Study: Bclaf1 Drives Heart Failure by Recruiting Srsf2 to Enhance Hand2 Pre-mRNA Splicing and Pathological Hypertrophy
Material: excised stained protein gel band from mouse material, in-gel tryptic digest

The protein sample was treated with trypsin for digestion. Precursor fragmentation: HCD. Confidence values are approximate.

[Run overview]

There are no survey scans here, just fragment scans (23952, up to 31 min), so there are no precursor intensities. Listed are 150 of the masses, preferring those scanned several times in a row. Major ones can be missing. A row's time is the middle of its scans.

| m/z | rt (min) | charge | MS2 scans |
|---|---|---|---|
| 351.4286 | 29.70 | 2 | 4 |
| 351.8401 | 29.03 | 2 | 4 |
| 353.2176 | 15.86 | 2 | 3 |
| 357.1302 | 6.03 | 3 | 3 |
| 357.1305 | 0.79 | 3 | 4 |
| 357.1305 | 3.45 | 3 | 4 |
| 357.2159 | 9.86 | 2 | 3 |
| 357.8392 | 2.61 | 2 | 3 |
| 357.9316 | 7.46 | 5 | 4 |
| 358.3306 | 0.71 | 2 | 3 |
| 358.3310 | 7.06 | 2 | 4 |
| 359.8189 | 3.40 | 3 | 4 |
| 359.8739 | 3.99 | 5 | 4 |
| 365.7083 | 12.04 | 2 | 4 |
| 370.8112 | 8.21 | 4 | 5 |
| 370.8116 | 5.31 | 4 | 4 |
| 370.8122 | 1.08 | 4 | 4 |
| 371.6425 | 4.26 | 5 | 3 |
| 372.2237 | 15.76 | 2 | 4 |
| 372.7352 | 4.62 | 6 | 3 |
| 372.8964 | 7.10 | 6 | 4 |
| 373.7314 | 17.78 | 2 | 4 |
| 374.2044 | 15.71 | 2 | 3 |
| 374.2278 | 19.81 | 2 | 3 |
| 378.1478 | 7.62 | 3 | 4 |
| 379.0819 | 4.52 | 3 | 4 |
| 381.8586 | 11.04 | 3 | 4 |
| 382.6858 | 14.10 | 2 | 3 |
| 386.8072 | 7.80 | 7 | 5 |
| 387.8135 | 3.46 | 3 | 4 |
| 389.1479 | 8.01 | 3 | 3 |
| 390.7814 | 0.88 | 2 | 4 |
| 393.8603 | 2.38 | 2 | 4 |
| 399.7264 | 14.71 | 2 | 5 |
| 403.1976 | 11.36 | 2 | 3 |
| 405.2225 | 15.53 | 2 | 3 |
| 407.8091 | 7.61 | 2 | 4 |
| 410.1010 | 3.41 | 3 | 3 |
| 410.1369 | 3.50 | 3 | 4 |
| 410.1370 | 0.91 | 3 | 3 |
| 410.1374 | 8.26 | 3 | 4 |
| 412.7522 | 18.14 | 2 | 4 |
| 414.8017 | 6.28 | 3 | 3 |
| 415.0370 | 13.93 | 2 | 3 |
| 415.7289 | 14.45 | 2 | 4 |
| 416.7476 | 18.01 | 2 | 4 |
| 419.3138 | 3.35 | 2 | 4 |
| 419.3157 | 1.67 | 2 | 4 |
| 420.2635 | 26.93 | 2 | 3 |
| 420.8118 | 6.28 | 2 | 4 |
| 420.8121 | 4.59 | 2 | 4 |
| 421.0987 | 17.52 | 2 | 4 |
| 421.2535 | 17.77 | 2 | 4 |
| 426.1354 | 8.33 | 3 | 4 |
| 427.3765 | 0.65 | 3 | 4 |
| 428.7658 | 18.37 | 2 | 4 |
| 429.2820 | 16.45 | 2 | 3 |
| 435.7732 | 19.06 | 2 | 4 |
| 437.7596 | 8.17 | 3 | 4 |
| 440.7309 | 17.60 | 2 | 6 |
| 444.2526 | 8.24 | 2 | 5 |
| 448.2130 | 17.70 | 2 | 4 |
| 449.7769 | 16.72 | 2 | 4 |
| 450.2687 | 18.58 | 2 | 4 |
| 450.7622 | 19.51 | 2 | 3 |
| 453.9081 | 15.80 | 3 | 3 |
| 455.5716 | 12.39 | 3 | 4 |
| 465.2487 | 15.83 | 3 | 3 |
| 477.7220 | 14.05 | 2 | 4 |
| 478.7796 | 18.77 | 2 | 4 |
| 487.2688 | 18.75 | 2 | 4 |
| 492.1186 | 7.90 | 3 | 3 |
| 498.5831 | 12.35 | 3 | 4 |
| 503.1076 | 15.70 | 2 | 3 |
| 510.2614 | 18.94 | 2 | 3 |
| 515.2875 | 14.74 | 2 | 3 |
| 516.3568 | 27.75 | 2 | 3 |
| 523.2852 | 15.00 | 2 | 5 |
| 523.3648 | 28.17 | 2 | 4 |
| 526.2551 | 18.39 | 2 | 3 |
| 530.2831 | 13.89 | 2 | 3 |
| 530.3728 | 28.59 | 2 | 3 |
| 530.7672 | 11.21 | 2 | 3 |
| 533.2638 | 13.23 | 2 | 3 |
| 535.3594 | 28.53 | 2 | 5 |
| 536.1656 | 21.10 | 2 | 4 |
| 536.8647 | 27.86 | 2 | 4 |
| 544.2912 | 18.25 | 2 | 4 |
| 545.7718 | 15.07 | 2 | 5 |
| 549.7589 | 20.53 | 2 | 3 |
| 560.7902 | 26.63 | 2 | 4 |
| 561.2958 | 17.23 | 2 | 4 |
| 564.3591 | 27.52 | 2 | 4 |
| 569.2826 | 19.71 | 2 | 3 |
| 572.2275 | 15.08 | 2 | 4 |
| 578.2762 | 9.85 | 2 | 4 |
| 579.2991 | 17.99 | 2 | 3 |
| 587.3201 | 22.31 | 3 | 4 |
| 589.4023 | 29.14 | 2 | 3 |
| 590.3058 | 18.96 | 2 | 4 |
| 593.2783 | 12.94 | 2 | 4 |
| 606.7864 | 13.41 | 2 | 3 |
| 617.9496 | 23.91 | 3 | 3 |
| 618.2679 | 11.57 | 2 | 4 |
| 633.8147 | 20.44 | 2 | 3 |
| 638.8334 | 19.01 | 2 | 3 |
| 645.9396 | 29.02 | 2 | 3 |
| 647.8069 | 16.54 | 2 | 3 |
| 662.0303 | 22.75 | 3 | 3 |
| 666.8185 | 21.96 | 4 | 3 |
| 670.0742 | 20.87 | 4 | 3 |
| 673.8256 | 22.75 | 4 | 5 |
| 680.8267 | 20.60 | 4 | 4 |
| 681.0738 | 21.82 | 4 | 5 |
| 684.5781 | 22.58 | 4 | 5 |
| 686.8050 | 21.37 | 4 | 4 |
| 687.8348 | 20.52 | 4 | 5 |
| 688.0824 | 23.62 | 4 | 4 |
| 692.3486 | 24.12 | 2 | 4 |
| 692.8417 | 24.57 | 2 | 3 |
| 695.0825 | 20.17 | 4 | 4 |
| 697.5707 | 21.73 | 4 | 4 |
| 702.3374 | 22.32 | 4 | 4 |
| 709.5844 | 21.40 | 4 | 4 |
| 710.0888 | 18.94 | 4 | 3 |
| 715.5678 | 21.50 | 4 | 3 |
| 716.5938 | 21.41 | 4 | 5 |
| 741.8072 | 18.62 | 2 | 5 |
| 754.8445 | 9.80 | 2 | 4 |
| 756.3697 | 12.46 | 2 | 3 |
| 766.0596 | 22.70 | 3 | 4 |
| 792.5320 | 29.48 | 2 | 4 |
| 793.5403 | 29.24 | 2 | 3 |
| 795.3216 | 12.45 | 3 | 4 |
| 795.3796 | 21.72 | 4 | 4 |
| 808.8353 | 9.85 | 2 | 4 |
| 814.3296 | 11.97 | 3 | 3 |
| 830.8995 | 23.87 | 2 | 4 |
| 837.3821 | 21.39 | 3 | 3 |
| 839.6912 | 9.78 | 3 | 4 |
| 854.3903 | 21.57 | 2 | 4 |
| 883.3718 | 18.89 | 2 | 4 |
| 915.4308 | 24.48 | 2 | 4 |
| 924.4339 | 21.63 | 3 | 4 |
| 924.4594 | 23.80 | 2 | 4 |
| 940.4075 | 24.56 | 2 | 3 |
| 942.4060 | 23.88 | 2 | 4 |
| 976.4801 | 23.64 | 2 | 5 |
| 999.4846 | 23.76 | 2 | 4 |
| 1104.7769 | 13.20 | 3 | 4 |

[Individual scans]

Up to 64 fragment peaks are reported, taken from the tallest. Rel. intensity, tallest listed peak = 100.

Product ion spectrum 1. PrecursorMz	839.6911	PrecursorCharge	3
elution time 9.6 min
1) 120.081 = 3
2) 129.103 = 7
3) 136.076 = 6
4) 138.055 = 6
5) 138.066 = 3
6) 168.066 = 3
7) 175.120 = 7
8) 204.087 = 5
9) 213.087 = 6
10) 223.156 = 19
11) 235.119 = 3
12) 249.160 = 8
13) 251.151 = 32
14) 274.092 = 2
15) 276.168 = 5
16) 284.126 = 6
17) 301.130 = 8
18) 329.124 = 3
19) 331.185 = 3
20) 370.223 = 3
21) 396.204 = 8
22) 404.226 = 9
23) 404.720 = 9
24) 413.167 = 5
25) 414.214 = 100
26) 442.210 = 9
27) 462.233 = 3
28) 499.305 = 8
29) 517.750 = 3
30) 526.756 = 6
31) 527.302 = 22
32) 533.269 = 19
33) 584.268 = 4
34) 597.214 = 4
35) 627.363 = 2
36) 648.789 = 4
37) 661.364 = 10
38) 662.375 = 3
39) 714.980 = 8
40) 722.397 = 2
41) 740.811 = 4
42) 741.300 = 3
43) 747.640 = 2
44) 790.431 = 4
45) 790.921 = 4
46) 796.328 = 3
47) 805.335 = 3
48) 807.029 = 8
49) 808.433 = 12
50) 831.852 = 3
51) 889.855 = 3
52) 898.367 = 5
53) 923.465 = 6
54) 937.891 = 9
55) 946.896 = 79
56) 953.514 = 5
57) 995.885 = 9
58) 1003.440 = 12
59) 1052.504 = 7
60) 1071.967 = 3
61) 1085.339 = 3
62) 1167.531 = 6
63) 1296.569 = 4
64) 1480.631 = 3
Fragment matches: y1 175.120; y2 276.168; y3 404.226; y4 533.269; y5 661.364; y5²⁺ 331.185; y6 808.433; y6²⁺ 404.720; y7 923.465; y7²⁺ 462.233; y8 1052.504; y8²⁺ 526.756; y9 1167.531; y9²⁺ 584.268; y10 1296.569; y10²⁺ 648.789; y16²⁺ 995.885; y18³⁺ 747.640; b3 414.214; b4 527.302; y8-H2O²⁺ 517.750; y12-H3PO4 1480.631; y12-H3PO4²⁺ 740.811; y13-H3PO4²⁺ 805.335; y15-H3PO4²⁺ 898.367; y16-H3PO4²⁺ 946.896; y17-H3PO4²⁺ 1003.440; y18-H3PO4²⁺ 1071.967; b3-H2O 396.204; a2 249.160; a4 499.305; precursor-H3PO4³⁺ 807.029; PD internal 213.087; HL-CO internal 223.156; HL internal 251.151; PDA internal 284.126; YH internal 301.130; PDAE internal 413.167; Imm-F 120.081; Imm-Y 136.076
Leading candidate: IYHLPDAES[Phospho]DEDEDFKEQTR
Assignment confidence: firm

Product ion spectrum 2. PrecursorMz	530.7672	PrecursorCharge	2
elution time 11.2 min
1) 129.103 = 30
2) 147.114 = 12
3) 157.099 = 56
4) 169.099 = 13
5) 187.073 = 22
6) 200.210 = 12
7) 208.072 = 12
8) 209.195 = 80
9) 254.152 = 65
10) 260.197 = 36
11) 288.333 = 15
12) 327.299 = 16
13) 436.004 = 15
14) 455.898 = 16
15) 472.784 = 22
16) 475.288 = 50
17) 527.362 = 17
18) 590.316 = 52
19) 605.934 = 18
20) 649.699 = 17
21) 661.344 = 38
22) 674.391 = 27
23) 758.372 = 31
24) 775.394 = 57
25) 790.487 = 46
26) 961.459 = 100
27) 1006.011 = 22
Fragment matches: y1 147.114; y2 260.197; y4 475.288; y5 590.316; y6 661.344; y7 775.394; y9 961.459; b2 157.099; y7-NH3 758.372; a2 129.103; GE internal 187.073
Leading candidate: VGENADSQIK
Assignment confidence: firm

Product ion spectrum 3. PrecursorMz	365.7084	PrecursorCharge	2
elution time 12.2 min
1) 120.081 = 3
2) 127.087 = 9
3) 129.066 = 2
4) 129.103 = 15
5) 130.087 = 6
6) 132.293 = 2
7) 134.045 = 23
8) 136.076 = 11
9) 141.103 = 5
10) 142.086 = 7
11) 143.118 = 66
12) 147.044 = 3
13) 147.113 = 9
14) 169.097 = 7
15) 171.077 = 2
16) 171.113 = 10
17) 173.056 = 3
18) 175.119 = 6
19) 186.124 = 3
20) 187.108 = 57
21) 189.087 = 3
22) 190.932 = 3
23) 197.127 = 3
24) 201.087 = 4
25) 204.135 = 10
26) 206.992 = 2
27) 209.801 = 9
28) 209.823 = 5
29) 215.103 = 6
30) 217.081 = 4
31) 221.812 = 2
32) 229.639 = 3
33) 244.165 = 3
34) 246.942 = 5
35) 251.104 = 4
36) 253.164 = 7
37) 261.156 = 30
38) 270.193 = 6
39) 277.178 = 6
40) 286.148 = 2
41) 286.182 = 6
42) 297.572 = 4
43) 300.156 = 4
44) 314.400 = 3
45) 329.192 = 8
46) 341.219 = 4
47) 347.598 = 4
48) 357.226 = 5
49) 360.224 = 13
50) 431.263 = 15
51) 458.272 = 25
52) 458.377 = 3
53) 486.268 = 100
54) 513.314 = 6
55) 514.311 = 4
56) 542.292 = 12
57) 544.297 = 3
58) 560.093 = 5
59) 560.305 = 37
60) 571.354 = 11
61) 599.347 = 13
Fragment matches: y1 147.113; y2 204.135; y3 261.156; y4 360.224; y5 431.263; y6 560.305; b2 171.113; b3 300.156; y1-H2O 129.103; y1-NH3 130.087; y2-H2O 186.124; y2-NH3 187.108; y6-H2O 542.292; a2 143.118; EA internal 201.087
Leading candidate: GIEAVGGK
Assignment confidence: firm

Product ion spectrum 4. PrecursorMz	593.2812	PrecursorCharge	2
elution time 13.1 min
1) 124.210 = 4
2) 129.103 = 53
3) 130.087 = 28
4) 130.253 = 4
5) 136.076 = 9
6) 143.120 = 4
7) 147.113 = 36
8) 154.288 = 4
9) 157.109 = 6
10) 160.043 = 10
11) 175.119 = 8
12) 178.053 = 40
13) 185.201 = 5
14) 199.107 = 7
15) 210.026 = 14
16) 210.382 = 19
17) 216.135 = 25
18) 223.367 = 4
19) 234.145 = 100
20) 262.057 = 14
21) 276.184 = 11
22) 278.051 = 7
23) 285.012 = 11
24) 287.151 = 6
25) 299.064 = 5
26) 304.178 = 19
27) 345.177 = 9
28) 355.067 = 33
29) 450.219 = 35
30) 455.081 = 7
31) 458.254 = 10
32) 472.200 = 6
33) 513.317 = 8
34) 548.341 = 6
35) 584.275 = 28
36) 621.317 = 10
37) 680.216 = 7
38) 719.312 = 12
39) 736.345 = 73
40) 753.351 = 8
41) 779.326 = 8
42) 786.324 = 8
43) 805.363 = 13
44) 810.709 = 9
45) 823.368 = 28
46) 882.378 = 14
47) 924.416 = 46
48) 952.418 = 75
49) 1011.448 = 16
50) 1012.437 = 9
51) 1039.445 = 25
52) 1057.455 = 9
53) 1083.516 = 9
Fragment matches: y1 147.113; y2 234.145; y4 450.219; y8 882.378; b2 304.178; b4 458.254; b5 621.317; b6 736.345; b7 823.368; b8 952.418; b9 1039.445; y1-H2O 129.103; y1-NH3 130.087; y2-H2O 216.135; y3-H2O 345.177; y9-H2O 1011.448; y9-NH3 1012.437; b2-NH3 287.151; b6-NH3 719.312; b7-H2O 805.363; a2 276.184; a8 924.416; precursor-H2O²⁺ 584.275; Imm-Y 136.076
Leading candidate: RFPGYDSESK
Assignment confidence: firm

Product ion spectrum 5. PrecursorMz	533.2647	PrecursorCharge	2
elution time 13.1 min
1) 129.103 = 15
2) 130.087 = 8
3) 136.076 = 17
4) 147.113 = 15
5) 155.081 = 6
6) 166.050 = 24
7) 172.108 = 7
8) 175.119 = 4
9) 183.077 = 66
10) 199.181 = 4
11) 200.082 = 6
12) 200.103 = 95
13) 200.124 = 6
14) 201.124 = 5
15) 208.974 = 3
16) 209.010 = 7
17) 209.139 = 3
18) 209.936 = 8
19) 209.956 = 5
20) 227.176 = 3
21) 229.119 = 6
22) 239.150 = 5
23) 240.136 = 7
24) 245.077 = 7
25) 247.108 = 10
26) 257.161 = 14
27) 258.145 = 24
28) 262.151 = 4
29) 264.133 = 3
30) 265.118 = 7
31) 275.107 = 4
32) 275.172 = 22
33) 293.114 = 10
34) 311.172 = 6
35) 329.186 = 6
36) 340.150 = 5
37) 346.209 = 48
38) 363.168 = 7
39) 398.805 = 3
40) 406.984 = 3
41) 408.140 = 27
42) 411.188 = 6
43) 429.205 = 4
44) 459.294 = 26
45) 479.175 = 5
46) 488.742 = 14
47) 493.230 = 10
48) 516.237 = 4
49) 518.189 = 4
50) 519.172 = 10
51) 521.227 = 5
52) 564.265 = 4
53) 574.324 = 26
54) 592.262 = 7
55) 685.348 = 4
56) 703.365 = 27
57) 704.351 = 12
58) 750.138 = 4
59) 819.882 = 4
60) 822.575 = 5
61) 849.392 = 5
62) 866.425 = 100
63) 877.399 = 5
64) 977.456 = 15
Fragment matches: y1 147.113; y2 275.172; y3 346.209; y4 459.294; y5 574.324; y6 703.365; y7 866.425; b2 200.103; b3 363.168; y1-H2O 129.103; y1-NH3 130.087; y2-H2O 257.161; y2-NH3 258.145; y3-NH3 329.186; y6-H2O 685.348; y7-NH3 849.392; y8-NH3 977.456; y8-H2O²⁺ 488.742; b2-NH3 183.077; a2 172.108; DI-CO internal 201.124; DI internal 229.119; ED internal 245.077; YE-CO internal 265.118; YE internal 293.114; YED internal 408.140; YEDI internal 521.227; Imm-Y 136.076
Leading candidate: AQYEDIAQK
Assignment confidence: firm

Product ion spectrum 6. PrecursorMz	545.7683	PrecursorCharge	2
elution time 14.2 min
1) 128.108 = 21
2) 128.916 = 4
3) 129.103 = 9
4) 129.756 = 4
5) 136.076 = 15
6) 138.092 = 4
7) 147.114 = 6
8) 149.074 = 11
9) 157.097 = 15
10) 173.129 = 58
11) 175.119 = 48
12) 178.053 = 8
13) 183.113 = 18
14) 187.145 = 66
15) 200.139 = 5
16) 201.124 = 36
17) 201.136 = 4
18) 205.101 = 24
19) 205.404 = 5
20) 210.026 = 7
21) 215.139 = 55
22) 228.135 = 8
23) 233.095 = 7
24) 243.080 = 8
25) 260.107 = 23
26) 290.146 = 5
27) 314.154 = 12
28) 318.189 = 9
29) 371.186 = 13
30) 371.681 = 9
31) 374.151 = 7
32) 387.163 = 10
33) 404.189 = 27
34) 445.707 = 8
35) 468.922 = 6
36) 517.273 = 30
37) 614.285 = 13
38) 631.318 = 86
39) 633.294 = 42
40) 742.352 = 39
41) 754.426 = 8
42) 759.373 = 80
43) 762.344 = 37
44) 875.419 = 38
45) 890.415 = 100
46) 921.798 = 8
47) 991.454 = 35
Fragment matches: y1 175.119; y2 290.146; y3 404.189; y4 517.273; y5 631.318; y6 759.373; y7 890.415; y7²⁺ 445.707; y8 991.454; b2 201.124; y3-NH3 387.163; y5-NH3 614.285; y6-NH3 742.352; y6-H2O²⁺ 371.186; y6-NH3²⁺ 371.681; b2-H2O 183.113; b3-H2O 314.154; a2 173.129; NL-CO internal 200.139; TM-CO internal 205.101; NL internal 228.135; TM internal 233.095; MQ internal 260.107; MQN internal 374.151
Leading candidate: VTMQNLNDR
Assignment confidence: firm

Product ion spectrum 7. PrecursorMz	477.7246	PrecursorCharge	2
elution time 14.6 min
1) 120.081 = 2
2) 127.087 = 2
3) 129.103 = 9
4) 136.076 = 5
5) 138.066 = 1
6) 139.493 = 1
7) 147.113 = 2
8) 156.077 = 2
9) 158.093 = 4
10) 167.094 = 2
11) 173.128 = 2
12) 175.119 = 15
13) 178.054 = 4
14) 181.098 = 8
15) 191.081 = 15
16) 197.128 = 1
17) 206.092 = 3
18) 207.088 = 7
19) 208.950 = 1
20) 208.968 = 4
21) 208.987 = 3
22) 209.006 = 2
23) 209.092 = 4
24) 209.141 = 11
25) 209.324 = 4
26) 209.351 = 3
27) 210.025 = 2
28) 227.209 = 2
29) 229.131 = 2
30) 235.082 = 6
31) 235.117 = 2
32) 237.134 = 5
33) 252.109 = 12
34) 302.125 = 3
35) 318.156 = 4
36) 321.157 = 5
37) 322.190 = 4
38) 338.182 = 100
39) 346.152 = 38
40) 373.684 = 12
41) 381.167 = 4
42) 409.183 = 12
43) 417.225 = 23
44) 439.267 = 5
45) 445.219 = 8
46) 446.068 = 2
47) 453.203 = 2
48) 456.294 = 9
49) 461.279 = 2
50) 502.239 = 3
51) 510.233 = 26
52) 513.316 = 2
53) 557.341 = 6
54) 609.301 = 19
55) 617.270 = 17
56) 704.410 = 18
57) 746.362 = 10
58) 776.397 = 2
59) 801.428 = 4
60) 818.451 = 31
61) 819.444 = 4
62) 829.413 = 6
Fragment matches: y1 175.119; y2 338.182; y4 510.233; y5 609.301; y6 746.362; y6²⁺ 373.684; b2 209.092; b3 346.152; b4 445.219; b5 502.239; b6 617.270; y1-NH3 158.093; y2-NH3 321.157; b2-H2O 191.081; a2 181.098; a3 318.156; a4 417.225; HV-CO internal 209.141; HV internal 237.134; HVGD internal 409.183; Imm-Y 136.076
Leading candidate: [Gln->pyro-Glu]-QPHVGDYR
Assignment confidence: firm
Probably mixed in: HNFTPLAR, 2+, precursor 478.26. Ions: b2 252.109; y4 456.294; y5 557.341; y6 704.410; y7 818.451

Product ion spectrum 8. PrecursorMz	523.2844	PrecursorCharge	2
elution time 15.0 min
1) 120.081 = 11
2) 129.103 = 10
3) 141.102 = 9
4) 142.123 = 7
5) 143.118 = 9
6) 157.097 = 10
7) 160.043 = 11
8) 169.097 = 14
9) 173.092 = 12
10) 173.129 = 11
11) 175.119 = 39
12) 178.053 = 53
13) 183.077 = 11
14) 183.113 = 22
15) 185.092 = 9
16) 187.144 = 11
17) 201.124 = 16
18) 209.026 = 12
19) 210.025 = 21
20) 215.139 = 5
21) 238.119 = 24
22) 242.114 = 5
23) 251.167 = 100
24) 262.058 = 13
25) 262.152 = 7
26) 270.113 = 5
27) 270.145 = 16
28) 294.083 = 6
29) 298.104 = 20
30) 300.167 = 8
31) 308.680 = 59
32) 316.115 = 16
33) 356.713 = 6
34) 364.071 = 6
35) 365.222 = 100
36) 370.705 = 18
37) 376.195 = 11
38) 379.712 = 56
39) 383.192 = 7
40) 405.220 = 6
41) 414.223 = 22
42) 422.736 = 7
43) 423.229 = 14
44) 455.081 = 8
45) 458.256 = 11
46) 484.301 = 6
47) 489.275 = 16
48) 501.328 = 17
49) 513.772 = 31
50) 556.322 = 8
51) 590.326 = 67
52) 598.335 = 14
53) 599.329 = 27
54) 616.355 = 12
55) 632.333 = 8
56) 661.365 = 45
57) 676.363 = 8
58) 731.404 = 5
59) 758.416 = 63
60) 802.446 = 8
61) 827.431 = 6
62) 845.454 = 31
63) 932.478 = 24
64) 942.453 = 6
Fragment matches: y1 175.119; y2 262.152; y3 376.195; y4 489.275; y5 590.326; y6 661.365; y7 758.416; y7²⁺ 379.712; y8 845.454; y8²⁺ 423.229; y9 932.478; b2 201.124; y7-H2O²⁺ 370.705; y8-H2O 827.431; y8-H2O²⁺ 414.223; b2-H2O 183.113; b3-H2O 270.145; a2 173.129
Leading candidate: LSSPATLNSR
Assignment confidence: firm

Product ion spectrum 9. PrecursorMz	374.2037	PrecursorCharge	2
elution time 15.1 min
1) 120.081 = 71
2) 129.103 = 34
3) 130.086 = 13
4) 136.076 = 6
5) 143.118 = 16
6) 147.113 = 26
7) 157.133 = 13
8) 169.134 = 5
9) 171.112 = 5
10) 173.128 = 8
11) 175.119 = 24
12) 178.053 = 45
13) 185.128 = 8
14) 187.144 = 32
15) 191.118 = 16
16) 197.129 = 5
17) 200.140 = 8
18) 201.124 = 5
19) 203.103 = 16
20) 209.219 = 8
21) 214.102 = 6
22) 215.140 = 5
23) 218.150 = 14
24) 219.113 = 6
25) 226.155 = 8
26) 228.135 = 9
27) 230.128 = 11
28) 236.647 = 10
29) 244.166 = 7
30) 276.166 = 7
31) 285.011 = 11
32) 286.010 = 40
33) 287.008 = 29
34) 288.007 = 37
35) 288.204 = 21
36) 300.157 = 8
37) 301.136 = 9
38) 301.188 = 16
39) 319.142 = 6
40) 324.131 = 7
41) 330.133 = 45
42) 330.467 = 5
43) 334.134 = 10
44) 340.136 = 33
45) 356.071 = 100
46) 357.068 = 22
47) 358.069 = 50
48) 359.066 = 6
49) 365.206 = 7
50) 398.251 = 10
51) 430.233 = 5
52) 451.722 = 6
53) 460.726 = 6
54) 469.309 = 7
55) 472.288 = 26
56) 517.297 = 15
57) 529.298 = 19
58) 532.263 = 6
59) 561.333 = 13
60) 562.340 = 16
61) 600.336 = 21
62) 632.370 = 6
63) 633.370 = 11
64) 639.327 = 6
Fragment matches: y1 147.113; y2 244.166; y3 301.188; y4 430.233; y5 529.298; y6 600.336; b2 219.113; y1-H2O 129.103; y1-NH3 130.086; y2-H2O 226.155; a2 191.118; Imm-F 120.081
Leading candidate: FAVEGPK
Assignment confidence: good

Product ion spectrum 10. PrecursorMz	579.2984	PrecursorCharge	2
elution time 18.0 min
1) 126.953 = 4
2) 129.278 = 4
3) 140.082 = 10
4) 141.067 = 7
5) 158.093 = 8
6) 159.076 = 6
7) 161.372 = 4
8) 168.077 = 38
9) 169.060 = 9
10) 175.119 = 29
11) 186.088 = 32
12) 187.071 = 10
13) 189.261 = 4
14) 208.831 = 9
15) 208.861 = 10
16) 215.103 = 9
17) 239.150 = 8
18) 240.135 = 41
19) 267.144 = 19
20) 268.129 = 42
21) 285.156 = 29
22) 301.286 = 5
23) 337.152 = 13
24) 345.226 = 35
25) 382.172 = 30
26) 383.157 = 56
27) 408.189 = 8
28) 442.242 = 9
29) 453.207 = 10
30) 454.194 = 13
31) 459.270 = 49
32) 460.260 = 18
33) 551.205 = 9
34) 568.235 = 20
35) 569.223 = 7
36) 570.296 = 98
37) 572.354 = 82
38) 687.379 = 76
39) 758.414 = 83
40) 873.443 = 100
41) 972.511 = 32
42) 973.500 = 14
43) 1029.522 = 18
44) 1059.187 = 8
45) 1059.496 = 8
Fragment matches: y1 175.119; y3 345.226; y4 459.270; y5 572.354; y6 687.379; y7 758.414; y8 873.443; y9 972.511; y10 1029.522; b2 186.088; b3 285.156; y4-NH3 442.242; b2-H2O 168.077; b2-NH3 169.060; b3-H2O 267.144; b3-NH3 268.129; b4-H2O 382.172; b4-NH3 383.157; b5-H2O 453.207; b5-NH3 454.194; b6-H2O 568.235; b6-NH3 569.223; a2 158.093; precursor-H2O²⁺ 570.296; DA-CO internal 159.076; DA internal 187.071; VD internal 215.103
Leading candidate: QGVDADINGLR
Assignment confidence: firm

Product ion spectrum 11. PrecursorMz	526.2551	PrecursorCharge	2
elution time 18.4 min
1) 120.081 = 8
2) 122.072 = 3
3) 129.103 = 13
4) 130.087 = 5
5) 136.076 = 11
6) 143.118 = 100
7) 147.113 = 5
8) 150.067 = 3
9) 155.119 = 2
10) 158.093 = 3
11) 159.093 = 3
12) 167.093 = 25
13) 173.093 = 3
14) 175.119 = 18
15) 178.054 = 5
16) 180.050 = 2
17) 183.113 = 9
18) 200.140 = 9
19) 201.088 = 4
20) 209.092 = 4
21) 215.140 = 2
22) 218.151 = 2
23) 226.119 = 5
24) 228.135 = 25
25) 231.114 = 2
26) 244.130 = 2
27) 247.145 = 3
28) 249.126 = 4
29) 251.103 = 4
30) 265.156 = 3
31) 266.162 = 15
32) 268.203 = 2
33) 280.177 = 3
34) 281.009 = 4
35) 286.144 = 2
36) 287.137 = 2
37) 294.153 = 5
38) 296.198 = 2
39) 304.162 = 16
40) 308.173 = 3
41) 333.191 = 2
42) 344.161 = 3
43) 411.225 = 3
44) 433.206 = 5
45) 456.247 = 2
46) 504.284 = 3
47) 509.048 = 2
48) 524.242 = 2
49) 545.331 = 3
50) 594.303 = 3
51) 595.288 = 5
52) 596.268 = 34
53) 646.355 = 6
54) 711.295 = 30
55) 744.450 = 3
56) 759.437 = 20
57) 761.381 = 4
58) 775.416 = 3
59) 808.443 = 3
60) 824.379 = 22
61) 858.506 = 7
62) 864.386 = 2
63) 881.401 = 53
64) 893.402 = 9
Fragment matches: y1 175.119; y2 304.162; y3 433.206; y4 596.268; y5 711.295; y6 824.379; y7 881.401; b2 228.135; b4 456.247; y1-NH3 158.093; y2-NH3 287.137; a1 143.118; a2 200.140; Imm-Y 136.076
Leading candidate: [Carbamidomethyl]-LGLDYEER
Assignment confidence: good

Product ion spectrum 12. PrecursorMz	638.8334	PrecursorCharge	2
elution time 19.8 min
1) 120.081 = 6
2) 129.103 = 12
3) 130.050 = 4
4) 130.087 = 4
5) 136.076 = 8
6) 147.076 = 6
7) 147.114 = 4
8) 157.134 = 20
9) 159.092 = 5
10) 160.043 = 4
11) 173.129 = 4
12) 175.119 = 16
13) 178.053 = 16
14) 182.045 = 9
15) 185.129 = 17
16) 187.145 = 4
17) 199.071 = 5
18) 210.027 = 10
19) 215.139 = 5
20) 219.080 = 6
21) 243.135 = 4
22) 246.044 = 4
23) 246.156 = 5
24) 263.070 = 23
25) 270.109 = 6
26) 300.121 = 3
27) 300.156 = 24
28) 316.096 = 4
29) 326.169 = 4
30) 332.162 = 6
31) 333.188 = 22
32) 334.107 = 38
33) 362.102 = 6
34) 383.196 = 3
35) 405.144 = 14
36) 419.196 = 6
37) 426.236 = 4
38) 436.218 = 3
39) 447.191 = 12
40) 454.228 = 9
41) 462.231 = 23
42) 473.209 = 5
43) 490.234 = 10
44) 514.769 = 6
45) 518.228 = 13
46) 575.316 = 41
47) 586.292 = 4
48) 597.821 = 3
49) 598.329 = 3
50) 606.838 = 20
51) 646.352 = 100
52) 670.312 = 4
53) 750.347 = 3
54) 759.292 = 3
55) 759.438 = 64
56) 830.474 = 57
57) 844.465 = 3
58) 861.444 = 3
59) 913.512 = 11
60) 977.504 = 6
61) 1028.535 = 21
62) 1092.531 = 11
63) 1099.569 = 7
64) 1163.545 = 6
Fragment matches: y1 175.119; y2 246.156; y3 333.188; y4 462.231; y5 575.316; y6 646.352; y7 759.438; y8 830.474; y9 977.504; y10 1092.531; b2 185.129; b3 300.156; b4 447.191; b5 518.228; y9-CH4SO 913.512; y10-CH4SO 1028.535; y11-CH4SO 1099.569; b4-CH4SO 383.196; b5-CH4SO 454.228; a2 157.134; a4 419.196; a5 490.234; precursor-CH4SO²⁺ 606.838; LE-CO internal 215.139; M[Oxidation]A internal 219.080; LE internal 243.135; DM[Oxidation] internal 263.070; M[Oxidation]AL internal 332.162; ADM[Oxidation] internal 334.107; ADM[Oxidation]A internal 405.144
Leading candidate: LADM[Oxidation]ALALESAR
Assignment confidence: firm

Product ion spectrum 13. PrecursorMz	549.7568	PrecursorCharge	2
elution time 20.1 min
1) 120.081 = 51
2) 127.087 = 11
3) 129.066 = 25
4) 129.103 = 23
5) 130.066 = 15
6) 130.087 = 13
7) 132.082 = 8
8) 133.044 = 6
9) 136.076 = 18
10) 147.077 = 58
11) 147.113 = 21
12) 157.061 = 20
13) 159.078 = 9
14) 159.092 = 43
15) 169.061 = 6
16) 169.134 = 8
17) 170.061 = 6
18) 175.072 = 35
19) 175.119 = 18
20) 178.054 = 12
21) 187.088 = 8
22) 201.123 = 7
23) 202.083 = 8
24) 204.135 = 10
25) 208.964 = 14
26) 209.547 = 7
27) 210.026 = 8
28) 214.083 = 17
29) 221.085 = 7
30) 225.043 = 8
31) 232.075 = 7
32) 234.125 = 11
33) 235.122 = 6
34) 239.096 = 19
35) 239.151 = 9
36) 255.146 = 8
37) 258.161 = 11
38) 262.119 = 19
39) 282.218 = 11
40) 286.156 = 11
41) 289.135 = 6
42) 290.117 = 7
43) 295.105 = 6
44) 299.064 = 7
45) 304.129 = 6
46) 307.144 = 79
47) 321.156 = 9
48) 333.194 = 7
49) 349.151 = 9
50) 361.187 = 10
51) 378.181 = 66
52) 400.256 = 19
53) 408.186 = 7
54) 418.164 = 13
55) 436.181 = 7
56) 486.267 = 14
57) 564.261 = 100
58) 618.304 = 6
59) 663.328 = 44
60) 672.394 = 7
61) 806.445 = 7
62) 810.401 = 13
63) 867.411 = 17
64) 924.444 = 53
Fragment matches: y1 147.113; y2 307.144; y3 378.181; y4 564.261; y5 663.328; y6 810.401; y7 867.411; y8 924.444; b2 175.072; b5 436.181; y1-H2O 129.103; y1-NH3 130.087; y2-H2O 289.135; y2-NH3 290.117; b2-H2O 157.061; b3-H2O 214.083; a2 147.077; a5 408.186; SGG internal 202.083; AC[Carbamidomethyl] internal 232.075; VW-CO internal 258.161; GGF internal 262.119; VW internal 286.156; SGGF internal 349.151; GGFV internal 361.187; Imm-F 120.081; Imm-C(cam) 133.044; Imm-W 159.092
Leading candidate: SSGGFVWAC[Carbamidomethyl]K
Assignment confidence: firm

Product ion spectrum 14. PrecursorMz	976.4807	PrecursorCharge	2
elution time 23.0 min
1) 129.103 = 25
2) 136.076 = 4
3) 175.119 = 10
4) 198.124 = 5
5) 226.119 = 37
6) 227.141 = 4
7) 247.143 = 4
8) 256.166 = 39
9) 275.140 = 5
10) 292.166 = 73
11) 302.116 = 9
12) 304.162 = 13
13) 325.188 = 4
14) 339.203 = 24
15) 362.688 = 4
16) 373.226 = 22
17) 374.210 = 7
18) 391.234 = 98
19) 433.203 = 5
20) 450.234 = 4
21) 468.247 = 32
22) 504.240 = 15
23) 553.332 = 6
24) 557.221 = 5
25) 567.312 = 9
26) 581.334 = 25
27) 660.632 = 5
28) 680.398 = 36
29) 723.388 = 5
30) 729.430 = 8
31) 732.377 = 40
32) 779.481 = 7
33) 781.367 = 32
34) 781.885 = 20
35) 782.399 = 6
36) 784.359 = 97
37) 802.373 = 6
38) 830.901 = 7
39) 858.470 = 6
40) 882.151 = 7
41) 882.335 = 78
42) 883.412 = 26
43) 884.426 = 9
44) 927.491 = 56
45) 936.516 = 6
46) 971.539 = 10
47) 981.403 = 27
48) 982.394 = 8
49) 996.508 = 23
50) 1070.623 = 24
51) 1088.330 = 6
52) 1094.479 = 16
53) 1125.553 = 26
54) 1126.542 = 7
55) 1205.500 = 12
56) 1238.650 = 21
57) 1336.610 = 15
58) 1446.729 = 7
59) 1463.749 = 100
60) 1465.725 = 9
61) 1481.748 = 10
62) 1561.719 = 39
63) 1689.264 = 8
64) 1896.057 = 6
Fragment matches: y1 175.119; y2 304.162; y3 433.203; y4 504.240; y7 882.335; y8 981.403; y9 1094.479; y11 1336.610; y13 1561.719; y13²⁺ 781.367; y14²⁺ 830.901; b2 292.166; b3 391.234; b6 729.430; b7 858.470; b9 1070.623; y7-H3PO4 784.359; y9-H3PO4 996.508; y10-H3PO4 1125.553; y13-H3PO4 1463.749; y13-H3PO4²⁺ 732.377; b2-NH3 275.140; b3-H2O 373.226; b3-NH3 374.210; precursor-H3PO4²⁺ 927.491; PQ-CO internal 198.124; PQ internal 226.119; VPQ internal 325.188; PQL internal 339.203; PQLE internal 468.247; PQLEIV internal 680.398; Imm-Y 136.076
Leading candidate: YKVPQLEIVPNS[Phospho]AEER
Assignment confidence: firm

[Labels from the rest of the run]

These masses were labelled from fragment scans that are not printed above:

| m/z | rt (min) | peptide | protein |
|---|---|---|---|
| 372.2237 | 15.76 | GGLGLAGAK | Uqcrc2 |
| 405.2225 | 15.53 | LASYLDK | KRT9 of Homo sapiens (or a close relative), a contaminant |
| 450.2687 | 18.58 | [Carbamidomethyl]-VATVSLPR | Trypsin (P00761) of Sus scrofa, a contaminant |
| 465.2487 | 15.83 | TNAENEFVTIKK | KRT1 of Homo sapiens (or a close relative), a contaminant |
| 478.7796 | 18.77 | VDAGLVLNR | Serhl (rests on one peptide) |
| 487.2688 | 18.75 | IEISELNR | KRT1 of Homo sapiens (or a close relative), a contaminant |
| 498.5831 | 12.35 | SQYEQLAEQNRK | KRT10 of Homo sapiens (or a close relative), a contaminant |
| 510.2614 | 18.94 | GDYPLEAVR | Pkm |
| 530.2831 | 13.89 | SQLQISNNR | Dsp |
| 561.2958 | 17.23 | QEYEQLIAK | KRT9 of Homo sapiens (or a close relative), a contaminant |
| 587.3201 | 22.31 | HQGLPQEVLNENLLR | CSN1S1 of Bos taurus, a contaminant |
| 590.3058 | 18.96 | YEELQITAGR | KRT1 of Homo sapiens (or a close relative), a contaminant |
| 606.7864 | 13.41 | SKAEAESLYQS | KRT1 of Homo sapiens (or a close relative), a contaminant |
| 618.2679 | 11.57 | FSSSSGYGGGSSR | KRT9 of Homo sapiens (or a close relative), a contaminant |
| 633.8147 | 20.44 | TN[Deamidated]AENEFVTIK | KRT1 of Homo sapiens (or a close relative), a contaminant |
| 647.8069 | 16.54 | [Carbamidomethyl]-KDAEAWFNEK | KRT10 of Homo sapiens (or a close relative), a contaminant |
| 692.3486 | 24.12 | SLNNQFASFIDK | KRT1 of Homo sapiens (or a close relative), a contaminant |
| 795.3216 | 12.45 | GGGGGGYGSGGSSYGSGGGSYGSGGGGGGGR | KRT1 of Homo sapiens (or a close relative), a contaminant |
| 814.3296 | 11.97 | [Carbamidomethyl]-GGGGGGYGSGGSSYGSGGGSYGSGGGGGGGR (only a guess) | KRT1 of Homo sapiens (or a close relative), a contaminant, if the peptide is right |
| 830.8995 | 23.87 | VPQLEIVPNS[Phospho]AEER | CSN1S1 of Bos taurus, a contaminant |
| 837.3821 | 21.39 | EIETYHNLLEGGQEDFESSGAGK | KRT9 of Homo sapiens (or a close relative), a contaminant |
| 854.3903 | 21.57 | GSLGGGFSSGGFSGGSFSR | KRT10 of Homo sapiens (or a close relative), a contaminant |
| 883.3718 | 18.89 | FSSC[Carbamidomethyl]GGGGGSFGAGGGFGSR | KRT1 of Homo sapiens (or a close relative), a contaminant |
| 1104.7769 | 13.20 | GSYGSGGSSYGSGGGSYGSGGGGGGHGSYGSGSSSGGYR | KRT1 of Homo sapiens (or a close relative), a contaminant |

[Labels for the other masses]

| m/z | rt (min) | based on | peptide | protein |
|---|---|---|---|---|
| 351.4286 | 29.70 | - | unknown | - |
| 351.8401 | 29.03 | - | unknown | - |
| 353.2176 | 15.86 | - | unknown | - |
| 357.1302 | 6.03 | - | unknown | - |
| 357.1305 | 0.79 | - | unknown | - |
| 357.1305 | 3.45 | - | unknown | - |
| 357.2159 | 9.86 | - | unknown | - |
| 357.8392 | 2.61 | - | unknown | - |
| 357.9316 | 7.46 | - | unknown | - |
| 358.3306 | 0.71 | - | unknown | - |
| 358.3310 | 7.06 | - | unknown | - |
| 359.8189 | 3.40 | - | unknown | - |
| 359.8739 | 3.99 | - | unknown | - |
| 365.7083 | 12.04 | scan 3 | GIEAVGGK | Uqcrc2 |
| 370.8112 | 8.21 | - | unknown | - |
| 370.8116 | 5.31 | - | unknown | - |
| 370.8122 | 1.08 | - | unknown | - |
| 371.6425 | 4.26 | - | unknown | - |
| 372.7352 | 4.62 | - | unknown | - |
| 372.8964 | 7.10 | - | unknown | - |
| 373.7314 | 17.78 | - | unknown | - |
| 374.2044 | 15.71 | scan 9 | FAVEGPK | ALB of Bos taurus, a contaminant |
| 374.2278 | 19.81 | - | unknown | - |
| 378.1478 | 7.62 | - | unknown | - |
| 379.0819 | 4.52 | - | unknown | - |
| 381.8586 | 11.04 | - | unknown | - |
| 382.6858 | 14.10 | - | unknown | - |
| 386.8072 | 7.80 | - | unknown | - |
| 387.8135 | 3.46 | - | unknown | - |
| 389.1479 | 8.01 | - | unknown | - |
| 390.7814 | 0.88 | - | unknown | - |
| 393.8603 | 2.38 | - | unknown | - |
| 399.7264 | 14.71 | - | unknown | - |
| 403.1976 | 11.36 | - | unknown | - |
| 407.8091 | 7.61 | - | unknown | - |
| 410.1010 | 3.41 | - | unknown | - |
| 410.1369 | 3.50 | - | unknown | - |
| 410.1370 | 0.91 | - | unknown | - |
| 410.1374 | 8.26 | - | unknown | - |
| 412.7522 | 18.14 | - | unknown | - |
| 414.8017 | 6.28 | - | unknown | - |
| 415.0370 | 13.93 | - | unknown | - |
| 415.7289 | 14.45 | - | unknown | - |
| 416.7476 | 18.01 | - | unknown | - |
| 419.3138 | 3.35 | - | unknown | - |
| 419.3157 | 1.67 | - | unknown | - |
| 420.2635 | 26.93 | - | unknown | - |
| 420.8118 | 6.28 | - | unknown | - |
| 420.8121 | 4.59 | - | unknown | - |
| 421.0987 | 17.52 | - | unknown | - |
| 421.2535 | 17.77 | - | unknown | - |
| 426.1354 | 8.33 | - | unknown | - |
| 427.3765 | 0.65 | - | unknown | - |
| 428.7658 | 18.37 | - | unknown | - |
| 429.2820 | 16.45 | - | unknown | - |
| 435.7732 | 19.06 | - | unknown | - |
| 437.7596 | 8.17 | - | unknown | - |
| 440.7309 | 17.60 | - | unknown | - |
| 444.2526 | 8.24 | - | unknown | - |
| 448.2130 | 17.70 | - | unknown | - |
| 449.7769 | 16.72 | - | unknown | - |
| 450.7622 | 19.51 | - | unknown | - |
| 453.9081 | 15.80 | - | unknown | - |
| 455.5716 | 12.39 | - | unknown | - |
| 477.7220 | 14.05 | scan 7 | [Gln->pyro-Glu]-QPHVGDYR | Psme1 |
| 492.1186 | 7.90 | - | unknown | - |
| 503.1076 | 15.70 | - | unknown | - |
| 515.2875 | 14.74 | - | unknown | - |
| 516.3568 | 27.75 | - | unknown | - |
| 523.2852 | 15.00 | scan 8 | LSSPATLNSR | Trypsin (P00761) of Sus scrofa, a contaminant |
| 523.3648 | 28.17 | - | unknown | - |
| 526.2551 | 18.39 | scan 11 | [Carbamidomethyl]-LGLDYEER | Phb2 |
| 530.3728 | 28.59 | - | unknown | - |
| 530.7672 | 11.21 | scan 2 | VGENADSQIK | H1-0 |
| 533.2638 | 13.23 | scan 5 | AQYEDIAQK | KRT1 of Homo sapiens (or a close relative), a contaminant |
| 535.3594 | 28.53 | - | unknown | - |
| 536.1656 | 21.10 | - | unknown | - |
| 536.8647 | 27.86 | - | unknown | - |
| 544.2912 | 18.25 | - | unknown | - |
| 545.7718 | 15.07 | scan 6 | VTMQNLNDR | KRT10 of Homo sapiens (or a close relative), a contaminant |
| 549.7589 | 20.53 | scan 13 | SSGGFVWAC[Carbamidomethyl]K | Idh2 |
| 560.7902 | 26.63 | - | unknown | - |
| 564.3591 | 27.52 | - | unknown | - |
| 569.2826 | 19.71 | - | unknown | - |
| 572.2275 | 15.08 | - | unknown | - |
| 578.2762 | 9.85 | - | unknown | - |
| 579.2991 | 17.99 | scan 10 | QGVDADINGLR | KRT9 of Homo sapiens (or a close relative), a contaminant |
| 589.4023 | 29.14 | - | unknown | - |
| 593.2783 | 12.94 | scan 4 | RFPGYDSESK | Rpl5 |
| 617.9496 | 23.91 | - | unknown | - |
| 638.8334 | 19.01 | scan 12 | LADM[Oxidation]ALALESAR | Acads |
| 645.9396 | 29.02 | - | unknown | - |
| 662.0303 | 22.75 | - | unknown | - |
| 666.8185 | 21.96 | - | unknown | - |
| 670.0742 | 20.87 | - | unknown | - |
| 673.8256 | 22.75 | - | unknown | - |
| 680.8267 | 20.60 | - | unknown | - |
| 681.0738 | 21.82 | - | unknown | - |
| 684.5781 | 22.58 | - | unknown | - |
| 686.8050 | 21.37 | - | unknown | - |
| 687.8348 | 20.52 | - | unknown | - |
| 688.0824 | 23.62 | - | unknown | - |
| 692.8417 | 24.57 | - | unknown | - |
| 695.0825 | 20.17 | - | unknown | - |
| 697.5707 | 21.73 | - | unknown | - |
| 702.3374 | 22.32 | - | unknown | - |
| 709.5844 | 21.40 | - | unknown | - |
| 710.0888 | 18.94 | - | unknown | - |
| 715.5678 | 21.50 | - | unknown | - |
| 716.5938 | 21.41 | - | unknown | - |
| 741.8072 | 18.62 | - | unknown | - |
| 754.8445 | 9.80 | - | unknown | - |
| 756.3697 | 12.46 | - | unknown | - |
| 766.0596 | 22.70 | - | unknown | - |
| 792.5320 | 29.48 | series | probably a PEG-type polymer or detergent, one of a series with steps of C2H4O | - |
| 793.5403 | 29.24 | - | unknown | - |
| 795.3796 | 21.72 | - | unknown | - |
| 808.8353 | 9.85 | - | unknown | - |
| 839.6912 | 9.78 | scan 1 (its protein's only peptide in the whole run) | IYHLPDAES[Phospho]DEDEDFKEQTR | Septin2 (rests on one peptide) |
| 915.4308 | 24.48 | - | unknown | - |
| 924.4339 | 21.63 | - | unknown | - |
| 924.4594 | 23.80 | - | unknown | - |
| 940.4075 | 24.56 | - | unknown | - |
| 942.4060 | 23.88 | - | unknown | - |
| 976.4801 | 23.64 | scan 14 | YKVPQLEIVPNS[Phospho]AEER | CSN1S1 of Bos taurus, a contaminant |
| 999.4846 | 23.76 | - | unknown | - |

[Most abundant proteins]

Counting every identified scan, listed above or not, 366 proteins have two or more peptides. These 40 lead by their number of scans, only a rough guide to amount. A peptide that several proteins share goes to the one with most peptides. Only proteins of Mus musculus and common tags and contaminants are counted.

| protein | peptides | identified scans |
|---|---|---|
| Keratin, type II cytoskeletal 1 (KRT1, P04264, Homo sapiens), a common contaminant | 128 | 259 |
| Keratin, type I cytoskeletal 9 (KRT9, P35527, Homo sapiens), a common contaminant | 90 | 177 |
| Keratin, type I cytoskeletal 10 (KRT10, P13645, Homo sapiens), a common contaminant | 75 | 135 |
| Keratin, type II cytoskeletal 2 epidermal (KRT2, P35908, Homo sapiens), a common contaminant | 77 | 113 |
| Actin, alpha cardiac muscle 1 (Actc1, P68033) (or a close relative) | 43 | 74 |
| Trypsin (P00761, Sus scrofa), a common contaminant | 17 | 61 |
| Keratin, type II cytoskeletal 5 (KRT5, P13647, Homo sapiens), a common contaminant | 34 | 51 |
| Keratin, type I cytoskeletal 14 (KRT14, P02533, Homo sapiens), a common contaminant | 29 | 39 |
| Alpha-S1-casein (CSN1S1, P02662, Bos taurus), a common contaminant | 15 | 38 |
| Desmoplakin (Dsp, E9Q557) | 36 | 37 |
| Aspartate aminotransferase, mitochondrial (Got2, P05202) | 23 | 35 |
| Glyceraldehyde-3-phosphate dehydrogenase (Gapdh, P16858) | 19 | 31 |
| Hornerin (HRNR, Q86YZ3, Homo sapiens), a common contaminant | 21 | 30 |
| Myosin light chain 3 (Myl3, P09542) | 15 | 27 |
| Fructose-bisphosphate aldolase A (Aldoa, P05064) | 21 | 26 |
| Albumin (ALB, P02769, Bos taurus), a common contaminant | 24 | 25 |
| Triosephosphate isomerase (Tpi1, P17751) | 17 | 25 |
| Actin, cytoplasmic 2 (Actg1, P63260) | 15 | 25 |
| Prohibitin 1 (Phb1, P67778) | 19 | 24 |
| Malate dehydrogenase, mitochondrial (Mdh2, P08249) | 15 | 24 |
| Alpha-S2-casein (CSN1S2, P02663, Bos taurus), a common contaminant | 15 | 24 |
| Desmoglein-1 (DSG1, Q02413, Homo sapiens), a common contaminant | 19 | 23 |
| Pyruvate dehydrogenase E1 component subunit beta, mitochondrial (Pdhb, Q9D051) | 17 | 23 |
| Junction plakoglobin (Jup, Q02257) | 19 | 22 |
| Dermcidin (DCD, P81605, Homo sapiens), a common contaminant | 13 | 22 |
| Pyruvate dehydrogenase E1 component subunit alpha, somatic form, mitochondrial (Pdha1, P35486) | 17 | 21 |
| ADP/ATP translocase 1 (Slc25a4, P48962) | 16 | 21 |
| ATP synthase peripheral stalk subunit b, mitochondrial (Atp5pb, Q9CQQ7) | 16 | 21 |
| Albumin (ALB, P02768, Homo sapiens), a common contaminant | 19 | 20 |
| L-lactate dehydrogenase B chain (Ldhb, P16125) | 15 | 20 |
| Prohibitin-2 (Phb2, O35129) | 13 | 20 |
| Creatine kinase M-type (Ckm, P07310) | 11 | 20 |
| Trifunctional enzyme subunit beta, mitochondrial (Hadhb, Q99JY0) | 15 | 19 |
| Enoyl-CoA hydratase, mitochondrial (Echs1, Q8BH95) | 15 | 19 |
| Elongation factor 1-delta (Eef1d, P57776) | 14 | 19 |
| ATP synthase F(1) complex catalytic subunit beta, mitochondrial (Atp5f1b, P56480) | 14 | 19 |
| Histone H1.2 (H1-2, P15864) | 11 | 19 |
| L-lactate dehydrogenase A chain (Ldha, P06151) | 12 | 18 |
| Kappa-casein (CSN3, P02668, Bos taurus), a common contaminant | 9 | 18 |
| Tropomyosin alpha-1 chain (Tpm1, P58771) | 16 | 17 |